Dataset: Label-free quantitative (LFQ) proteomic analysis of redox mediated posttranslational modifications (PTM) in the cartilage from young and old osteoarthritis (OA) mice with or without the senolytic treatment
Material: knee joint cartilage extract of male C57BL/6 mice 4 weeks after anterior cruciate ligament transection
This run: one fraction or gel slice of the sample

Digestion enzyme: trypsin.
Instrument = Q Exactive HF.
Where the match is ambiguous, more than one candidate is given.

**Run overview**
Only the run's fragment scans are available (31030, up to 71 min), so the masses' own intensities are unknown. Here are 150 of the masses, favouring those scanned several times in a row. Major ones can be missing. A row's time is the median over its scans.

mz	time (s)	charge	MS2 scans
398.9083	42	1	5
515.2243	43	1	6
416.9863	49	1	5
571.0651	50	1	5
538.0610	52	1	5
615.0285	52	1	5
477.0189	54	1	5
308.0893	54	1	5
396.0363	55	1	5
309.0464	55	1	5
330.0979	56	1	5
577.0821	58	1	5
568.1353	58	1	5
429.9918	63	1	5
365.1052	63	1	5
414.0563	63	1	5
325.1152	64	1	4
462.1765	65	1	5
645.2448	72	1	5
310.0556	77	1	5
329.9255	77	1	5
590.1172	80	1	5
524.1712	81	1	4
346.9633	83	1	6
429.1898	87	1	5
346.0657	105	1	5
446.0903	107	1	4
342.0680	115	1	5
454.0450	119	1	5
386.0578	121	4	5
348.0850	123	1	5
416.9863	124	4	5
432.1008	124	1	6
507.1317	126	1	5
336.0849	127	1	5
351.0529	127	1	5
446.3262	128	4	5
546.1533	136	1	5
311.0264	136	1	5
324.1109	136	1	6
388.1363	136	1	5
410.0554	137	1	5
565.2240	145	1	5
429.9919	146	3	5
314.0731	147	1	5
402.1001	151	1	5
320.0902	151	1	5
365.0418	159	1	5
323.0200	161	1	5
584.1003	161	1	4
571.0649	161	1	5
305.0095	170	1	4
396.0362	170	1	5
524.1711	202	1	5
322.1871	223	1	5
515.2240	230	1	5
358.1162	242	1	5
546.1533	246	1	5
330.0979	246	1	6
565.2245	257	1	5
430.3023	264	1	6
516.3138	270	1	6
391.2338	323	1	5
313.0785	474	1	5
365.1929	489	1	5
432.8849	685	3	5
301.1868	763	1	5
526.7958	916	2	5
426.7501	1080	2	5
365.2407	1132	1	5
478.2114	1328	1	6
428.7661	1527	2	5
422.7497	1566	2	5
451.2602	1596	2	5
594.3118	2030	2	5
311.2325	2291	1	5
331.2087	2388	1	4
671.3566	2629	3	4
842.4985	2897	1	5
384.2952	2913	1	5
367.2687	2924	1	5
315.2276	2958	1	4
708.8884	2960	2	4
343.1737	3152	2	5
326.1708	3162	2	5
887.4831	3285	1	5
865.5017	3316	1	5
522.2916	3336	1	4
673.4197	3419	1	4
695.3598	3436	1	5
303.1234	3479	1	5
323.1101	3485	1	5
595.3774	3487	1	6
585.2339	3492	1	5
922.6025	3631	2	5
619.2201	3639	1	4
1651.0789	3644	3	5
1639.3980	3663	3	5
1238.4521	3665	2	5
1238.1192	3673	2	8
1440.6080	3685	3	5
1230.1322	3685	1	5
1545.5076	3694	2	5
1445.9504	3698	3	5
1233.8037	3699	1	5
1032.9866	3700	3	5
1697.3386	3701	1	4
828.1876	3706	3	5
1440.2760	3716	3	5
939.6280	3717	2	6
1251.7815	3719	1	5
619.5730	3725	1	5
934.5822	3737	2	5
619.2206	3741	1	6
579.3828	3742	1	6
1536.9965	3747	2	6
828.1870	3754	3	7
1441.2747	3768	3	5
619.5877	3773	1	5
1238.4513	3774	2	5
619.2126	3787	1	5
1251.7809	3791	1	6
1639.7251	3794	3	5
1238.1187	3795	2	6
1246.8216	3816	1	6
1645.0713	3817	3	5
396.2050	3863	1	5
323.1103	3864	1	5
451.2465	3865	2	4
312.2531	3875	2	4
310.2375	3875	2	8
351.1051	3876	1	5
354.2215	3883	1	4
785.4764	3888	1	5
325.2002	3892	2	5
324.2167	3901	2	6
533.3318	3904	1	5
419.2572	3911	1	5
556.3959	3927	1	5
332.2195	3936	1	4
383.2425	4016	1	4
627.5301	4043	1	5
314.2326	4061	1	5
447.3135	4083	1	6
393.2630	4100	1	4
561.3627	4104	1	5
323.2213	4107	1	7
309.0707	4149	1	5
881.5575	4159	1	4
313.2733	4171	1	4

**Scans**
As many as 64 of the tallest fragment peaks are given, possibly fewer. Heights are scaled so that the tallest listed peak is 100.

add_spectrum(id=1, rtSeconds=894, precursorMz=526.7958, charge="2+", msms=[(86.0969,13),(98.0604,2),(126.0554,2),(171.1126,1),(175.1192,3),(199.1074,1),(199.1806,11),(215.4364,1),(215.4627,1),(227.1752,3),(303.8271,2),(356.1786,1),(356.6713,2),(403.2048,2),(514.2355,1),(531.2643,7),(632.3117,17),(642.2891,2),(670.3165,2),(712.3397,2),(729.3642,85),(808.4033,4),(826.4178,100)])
Proposed sequence: LLPPTQNNR
Certainty: 99%
Fragment matches: 826.4178 is y7, 729.3642 is y6, 632.3117 is y5, 86.0969 is imm L/I, 199.1806 is a2, 531.2643 is y4, 808.4033 is y7-H2O, 227.1752 is b2, 175.1192 is y1, 403.2048 is y3, 356.6713 is y6-NH3++, 712.3397 is y6-NH3, 199.1074 is int. PT, 171.1126 is int. PT-CO, 514.2355 is y4-NH3, 356.1786 is y6-H2O++

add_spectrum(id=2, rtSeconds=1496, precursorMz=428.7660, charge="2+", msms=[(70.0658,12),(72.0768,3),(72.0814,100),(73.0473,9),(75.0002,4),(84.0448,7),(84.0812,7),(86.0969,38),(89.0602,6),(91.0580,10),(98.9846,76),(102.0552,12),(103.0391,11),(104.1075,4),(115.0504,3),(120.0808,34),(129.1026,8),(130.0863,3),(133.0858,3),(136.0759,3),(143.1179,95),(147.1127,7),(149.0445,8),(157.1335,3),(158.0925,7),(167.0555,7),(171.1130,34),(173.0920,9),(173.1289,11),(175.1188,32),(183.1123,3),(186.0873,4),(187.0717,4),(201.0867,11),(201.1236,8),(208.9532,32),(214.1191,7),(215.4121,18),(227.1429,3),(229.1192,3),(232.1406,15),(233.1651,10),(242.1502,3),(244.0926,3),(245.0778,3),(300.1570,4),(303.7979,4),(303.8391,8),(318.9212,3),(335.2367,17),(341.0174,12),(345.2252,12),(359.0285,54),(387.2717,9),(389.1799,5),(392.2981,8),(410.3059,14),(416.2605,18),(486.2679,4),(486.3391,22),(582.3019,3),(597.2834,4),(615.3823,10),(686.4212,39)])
Proposed sequence: AVAEVLVR
Certainty: 95%
Fragment matches: 72.0814 is imm V, 143.1179 is a2, 686.4212 is y6, 86.0969 is imm L/I, 171.1130 is b2, 175.1188 is y1, 486.3391 is y4, 102.0552 is imm E, 201.0867 is int. AE, 615.3823 is y5, 173.0920 is int. AE-CO, 387.2717 is y3, 201.1236 is int. EV-CO, 84.0448 is imm E-H2O, 158.0925 is y1-NH3, 300.1570 is int. VAE, 242.1502 is b3, 229.1192 is int. EV

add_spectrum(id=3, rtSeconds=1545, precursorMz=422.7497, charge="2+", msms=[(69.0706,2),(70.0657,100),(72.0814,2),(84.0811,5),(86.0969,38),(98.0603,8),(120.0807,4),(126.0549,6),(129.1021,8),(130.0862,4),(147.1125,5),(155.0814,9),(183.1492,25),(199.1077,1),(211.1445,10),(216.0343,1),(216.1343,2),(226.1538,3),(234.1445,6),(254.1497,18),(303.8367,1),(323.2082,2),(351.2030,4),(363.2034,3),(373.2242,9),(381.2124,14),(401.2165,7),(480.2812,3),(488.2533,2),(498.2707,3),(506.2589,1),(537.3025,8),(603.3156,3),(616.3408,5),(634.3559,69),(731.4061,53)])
Proposed sequence: IPPGVFSK
Certainty: 99%
Fragment matches: 70.0657 is imm P, 634.3559 is y6, 731.4061 is y7, 86.0969 is imm L/I, 183.1492 is a2, 254.1497 is int. PGV, 381.2124 is y3, 211.1445 is b2, 155.0814 is int. PG, 129.1021 is y1-H2O, 537.3025 is y5, 401.2165 is int. PGVF, 234.1445 is y2, 84.0811 is imm K-NH3, 616.3408 is y6-H2O, 147.1125 is y1, 130.0862 is y1-NH3, 351.2030 is int. PPGV, 120.0807 is imm F, 480.2812 is y4, 498.2707 is int. PPGVF, 363.2034 is y3-H2O, 216.1343 is y2-H2O, 488.2533 is int. PGVFS, 72.0814 is imm V

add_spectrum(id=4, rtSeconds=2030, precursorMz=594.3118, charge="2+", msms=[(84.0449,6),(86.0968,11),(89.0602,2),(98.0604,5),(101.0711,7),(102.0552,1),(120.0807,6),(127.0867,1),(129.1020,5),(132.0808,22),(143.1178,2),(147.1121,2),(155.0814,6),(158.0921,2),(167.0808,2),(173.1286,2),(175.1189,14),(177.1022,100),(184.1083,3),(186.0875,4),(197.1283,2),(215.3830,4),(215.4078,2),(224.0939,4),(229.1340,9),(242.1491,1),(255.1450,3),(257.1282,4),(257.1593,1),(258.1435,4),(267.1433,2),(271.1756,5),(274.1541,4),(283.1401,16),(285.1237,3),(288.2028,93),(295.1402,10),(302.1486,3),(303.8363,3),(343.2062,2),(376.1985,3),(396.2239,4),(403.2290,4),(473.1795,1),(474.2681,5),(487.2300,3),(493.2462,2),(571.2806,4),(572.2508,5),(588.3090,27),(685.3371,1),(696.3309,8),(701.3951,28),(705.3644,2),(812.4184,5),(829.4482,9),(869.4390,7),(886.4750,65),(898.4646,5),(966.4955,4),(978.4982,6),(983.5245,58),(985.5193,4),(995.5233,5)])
Proposed sequence: (cam)-FPGQLNADLR
Certainty: 85%
Alternatives: none of these (prob. 15%)
Fragment matches: 177.1022 is a1, 288.2028 is y2, 886.4750 is y8, 983.5245 is y9, 701.3951 is y6, 588.3090 is y5, 283.1401 is int. PGQ, 175.1189 is y1, 86.0968 is imm L/I, 829.4482 is y7, 101.0711 is imm Q, 869.4390 is y8-NH3, 120.0807 is imm F, 84.0449 is imm Q-NH3, 155.0814 is int. PG, 474.2681 is y4, 271.1756 is y2-NH3, 812.4184 is y7-NH3, 403.2290 is y3, 966.4955 is y9-NH3, 396.2239 is int. PGQL, 274.1541 is a2, 186.0875 is int. GQ, 571.2806 is y5-NH3, 487.2300 is b4, 302.1486 is b2, 158.0921 is y1-NH3, 242.1491 is int. QL, 127.0867 is int. PG-CO

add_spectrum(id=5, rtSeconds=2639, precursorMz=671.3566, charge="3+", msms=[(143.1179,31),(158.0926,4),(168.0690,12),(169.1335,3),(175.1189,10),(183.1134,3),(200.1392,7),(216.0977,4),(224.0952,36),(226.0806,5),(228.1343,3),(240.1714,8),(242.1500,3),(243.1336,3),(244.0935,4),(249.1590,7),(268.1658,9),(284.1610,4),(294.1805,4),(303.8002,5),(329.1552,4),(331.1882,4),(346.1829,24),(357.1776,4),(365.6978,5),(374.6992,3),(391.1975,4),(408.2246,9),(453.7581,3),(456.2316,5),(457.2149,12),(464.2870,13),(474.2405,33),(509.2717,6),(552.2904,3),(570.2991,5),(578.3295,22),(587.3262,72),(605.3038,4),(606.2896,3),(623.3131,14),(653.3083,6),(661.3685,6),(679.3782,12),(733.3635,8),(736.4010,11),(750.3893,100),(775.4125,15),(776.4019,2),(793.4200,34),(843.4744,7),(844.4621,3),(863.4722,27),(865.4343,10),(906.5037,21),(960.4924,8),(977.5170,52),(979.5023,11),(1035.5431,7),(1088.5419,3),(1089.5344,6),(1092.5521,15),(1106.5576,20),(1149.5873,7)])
Proposed sequence: (cam)-IPPVNTNLENLYLQGNR
Certainty: 70%
Alternatives: none of these (prob. 30%)
Fragment matches: 750.3893 is y6, 587.3262 is y5, 977.5170 is y8, 793.4200 is b7, 474.2405 is y4, 143.1179 is a1, 863.4722 is y7, 346.1829 is y3, 578.3295 is b5, 906.5037 is b8, 1106.5576 is y9, 775.4125 is b7-H2O, 623.3131 is int. PPVNTN, 464.2870 is b4, 457.2149 is y4-NH3, 679.3782 is b6, 175.1189 is y1, 408.2246 is int. PPVN, 268.1658 is b2, 240.1714 is a2, 960.4924 is y8-NH3, 733.3635 is y6-NH3, 1149.5873 is b10, 1035.5431 is b9, 200.1392 is int. NL-CO, 661.3685 is b6-H2O, 1089.5344 is y9-NH3, 509.2717 is int. PPVNT, 226.0806 is int. EN-H2O, 570.2991 is y5-NH3, 456.2316 is y4-H2O, 294.1805 is int. PPV, 216.0977 is int. NT, 357.1776 is int. NLE, 391.1975 is int. NLY, 158.0926 is y1-NH3, 244.0935 is int. EN, 329.1552 is y3-NH3, 242.1500 is int. LQ, 243.1336 is int. LE, 228.1343 is int. NL, 1088.5419 is y9-H2O

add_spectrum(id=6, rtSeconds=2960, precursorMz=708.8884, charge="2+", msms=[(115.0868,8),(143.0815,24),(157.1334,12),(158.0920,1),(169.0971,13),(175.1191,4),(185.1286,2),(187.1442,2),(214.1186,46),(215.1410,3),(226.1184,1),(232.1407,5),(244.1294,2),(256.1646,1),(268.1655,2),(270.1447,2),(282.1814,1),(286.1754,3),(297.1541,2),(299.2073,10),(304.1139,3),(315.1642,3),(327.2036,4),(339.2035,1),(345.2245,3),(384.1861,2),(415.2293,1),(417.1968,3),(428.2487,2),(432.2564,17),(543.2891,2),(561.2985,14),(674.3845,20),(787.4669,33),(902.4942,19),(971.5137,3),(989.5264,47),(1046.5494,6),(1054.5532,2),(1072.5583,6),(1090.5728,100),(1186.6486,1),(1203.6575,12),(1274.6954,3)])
Proposed sequence: AAAITSDLLESLGR
Certainty: 99%
Fragment matches: 1090.5728 is y10, 989.5264 is y9, 214.1186 is b3, 787.4669 is y7, 143.0815 is b2, 674.3845 is y6, 902.4942 is y8, 432.2564 is y4, 561.2985 is y5, 1203.6575 is y11, 157.1334 is int. AI-CO, 299.2073 is a4, 115.0868 is a2, 1072.5583 is b11, 232.1407 is y2, 175.1191 is y1, 327.2036 is b4, 1274.6954 is y12, 215.1410 is int. IT, 345.2245 is y3, 417.1968 is int. ITSD, 286.1754 is int. AIT, 304.1139 is int. TSD, 971.5137 is y9-H2O, 185.1286 is int. AI, 543.2891 is y5-H2O, 268.1655 is int. AIT-H2O, 428.2487 is b5, 187.1442 is int. IT-CO, 158.0920 is y1-NH3, 415.2293 is y4-NH3, 256.1646 is int. AAI

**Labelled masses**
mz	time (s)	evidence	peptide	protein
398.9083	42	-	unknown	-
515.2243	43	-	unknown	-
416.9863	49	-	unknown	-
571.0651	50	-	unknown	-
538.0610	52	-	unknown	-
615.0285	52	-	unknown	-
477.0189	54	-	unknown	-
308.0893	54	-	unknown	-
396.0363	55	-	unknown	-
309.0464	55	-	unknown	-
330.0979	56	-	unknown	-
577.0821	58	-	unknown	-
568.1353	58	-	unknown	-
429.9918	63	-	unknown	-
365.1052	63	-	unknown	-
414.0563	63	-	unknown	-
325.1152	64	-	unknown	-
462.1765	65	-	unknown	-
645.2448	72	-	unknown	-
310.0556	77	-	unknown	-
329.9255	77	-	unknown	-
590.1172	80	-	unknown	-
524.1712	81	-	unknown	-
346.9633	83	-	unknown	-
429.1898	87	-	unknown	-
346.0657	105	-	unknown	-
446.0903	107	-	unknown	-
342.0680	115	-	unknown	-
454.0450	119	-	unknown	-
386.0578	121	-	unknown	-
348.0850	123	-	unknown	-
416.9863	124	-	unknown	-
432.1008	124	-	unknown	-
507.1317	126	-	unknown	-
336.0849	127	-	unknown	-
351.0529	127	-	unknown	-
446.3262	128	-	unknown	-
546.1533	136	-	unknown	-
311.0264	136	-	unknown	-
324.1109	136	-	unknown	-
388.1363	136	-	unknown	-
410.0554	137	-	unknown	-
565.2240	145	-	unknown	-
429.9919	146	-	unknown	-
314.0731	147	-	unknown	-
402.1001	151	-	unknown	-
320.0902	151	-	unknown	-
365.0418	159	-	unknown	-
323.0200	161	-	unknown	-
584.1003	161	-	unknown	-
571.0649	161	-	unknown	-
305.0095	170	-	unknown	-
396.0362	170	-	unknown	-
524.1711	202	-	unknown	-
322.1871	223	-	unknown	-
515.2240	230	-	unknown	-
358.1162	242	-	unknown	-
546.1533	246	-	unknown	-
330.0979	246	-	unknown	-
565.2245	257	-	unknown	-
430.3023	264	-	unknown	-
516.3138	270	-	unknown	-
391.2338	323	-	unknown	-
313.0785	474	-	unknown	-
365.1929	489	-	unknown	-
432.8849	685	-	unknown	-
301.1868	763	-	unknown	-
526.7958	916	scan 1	LLPPTQNNR	Col6a1
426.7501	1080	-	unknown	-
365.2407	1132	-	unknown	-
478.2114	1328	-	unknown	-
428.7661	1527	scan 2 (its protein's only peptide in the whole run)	AVAEVLVR	Sh3gl1 (rests on one peptide)
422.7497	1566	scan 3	IPPGVFSK	Prelp
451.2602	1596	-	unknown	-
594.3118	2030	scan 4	(cam)-FPGQLNADLR	Tubb5 (or a close relative)
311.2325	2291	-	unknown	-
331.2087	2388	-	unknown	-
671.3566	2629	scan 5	(cam)-IPPVNTNLENLYLQGNR (uncertain)	Fmod, if the peptide is right
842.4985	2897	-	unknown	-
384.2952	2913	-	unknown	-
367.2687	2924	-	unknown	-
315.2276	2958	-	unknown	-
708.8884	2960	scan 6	AAAITSDLLESLGR	Postn
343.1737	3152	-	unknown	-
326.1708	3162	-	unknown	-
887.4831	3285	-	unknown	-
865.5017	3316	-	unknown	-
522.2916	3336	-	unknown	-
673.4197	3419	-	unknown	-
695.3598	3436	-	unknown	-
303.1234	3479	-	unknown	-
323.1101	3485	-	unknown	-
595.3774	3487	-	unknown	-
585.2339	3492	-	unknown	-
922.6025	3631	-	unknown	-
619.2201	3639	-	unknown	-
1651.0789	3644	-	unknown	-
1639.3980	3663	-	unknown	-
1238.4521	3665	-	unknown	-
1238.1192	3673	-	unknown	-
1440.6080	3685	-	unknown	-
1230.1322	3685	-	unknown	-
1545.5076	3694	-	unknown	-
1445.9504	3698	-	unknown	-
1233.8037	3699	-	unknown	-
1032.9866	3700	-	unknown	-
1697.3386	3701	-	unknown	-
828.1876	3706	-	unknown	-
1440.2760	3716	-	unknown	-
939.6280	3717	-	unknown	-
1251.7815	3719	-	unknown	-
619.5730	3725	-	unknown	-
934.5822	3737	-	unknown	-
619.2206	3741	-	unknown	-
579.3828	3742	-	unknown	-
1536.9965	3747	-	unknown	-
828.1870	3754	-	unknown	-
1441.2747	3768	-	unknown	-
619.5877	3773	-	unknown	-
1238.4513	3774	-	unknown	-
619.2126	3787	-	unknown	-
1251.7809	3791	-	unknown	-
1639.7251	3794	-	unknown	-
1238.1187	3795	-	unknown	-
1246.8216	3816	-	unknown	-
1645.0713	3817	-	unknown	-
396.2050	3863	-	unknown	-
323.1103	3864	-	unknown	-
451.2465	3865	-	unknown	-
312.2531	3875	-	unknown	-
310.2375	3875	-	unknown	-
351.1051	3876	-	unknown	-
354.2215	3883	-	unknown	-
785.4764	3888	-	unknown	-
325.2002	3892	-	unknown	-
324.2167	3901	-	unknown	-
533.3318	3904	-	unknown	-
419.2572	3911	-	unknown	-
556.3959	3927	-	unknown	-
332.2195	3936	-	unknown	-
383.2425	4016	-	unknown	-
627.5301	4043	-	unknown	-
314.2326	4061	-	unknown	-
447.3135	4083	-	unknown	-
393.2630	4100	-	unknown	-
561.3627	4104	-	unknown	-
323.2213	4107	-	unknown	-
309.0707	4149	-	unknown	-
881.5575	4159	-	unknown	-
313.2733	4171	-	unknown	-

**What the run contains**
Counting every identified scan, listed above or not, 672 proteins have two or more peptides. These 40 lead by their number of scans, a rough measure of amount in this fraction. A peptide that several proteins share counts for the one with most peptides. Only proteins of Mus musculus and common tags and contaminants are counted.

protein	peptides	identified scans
Collagen alpha-3(VI) chain (Col6a3, E9PWQ3)	107	299
Collagen alpha-1(XII) chain (Col12a1, Q60847)	79	146
Fibronectin (Fn1, P11276)	47	92
Actin, cytoplasmic 2 (Actg1, P63260)	28	83
Hemoglobin subunit beta-1 (Hbb-b1, P02088)	19	82
Collagen alpha-1(VI) chain (Col6a1, Q04857)	30	75
Prolargin (Prelp, Q9JK53)	19	75
Biglycan (Bgn, P28653)	16	66
Tubulin beta-5 chain (Tubb5, P99024)	21	53
Collagen alpha-2(VI) chain (Col6a2, Q02788)	21	50
Decorin (Dcn, P28654)	13	47
Myosin-4 (Myh4, Q5SX39)	27	41
ATP synthase F(1) complex subunit alpha, mitochondrial (Atp5f1a, Q03265)	20	41
Lumican (Lum, P51885)	10	41
Lactadherin (Mfge8, P21956)	14	39
Collagen alpha-2(I) chain (Col1a2, Q01149)	23	37
Mimecan (Ogn, Q62000)	8	36
Myeloperoxidase (Mpo, P11247)	17	35
Albumin (Alb, P07724)	14	35
Chitinase-like protein 3 (Chil3, O35744)	14	34
Clathrin heavy chain 1 (Cltc, Q68FD5)	20	29
Periostin (Postn, Q62009)	13	29
Serpin H1 (Serpinh1, P19324)	11	29
Fibromodulin (Fmod, P50608)	7	29
60 kDa heat shock protein, mitochondrial (Hspd1, P63038)	18	28
Myosin-9 (Myh9, Q8VDD5)	18	27
Glyceraldehyde-3-phosphate dehydrogenase (Gapdh, P16858)	15	27
Non-selective voltage-gated ion channel VDAC1 (Vdac1, Q60932)	13	27
Filamin-A (Flna, Q8BTM8)	22	26
Basement membrane-specific heparan sulfate proteoglycan core protein (Hspg2, E9PZ16)	20	26
Talin-1 (Tln1, P26039)	18	24
Tubulin alpha-1B chain (Tuba1b, P05213) (or a close relative)	18	24
Small ribosomal subunit protein uS3 (Rps3, P62908)	16	24
Annexin A2 (Anxa2, P07356)	13	24
Profilin-1 (Pfn1, P62962)	10	24
Titin (Ttn, A2ASS6)	23	23
Lactotransferrin (Ltf, P08071)	19	23
Annexin A1 (Anxa1, P10107)	14	23
Elongation factor 1-alpha 1 (Eef1a1, P10126)	12	23
Collagen alpha-1(II) chain (Col2a1, P28481)	9	23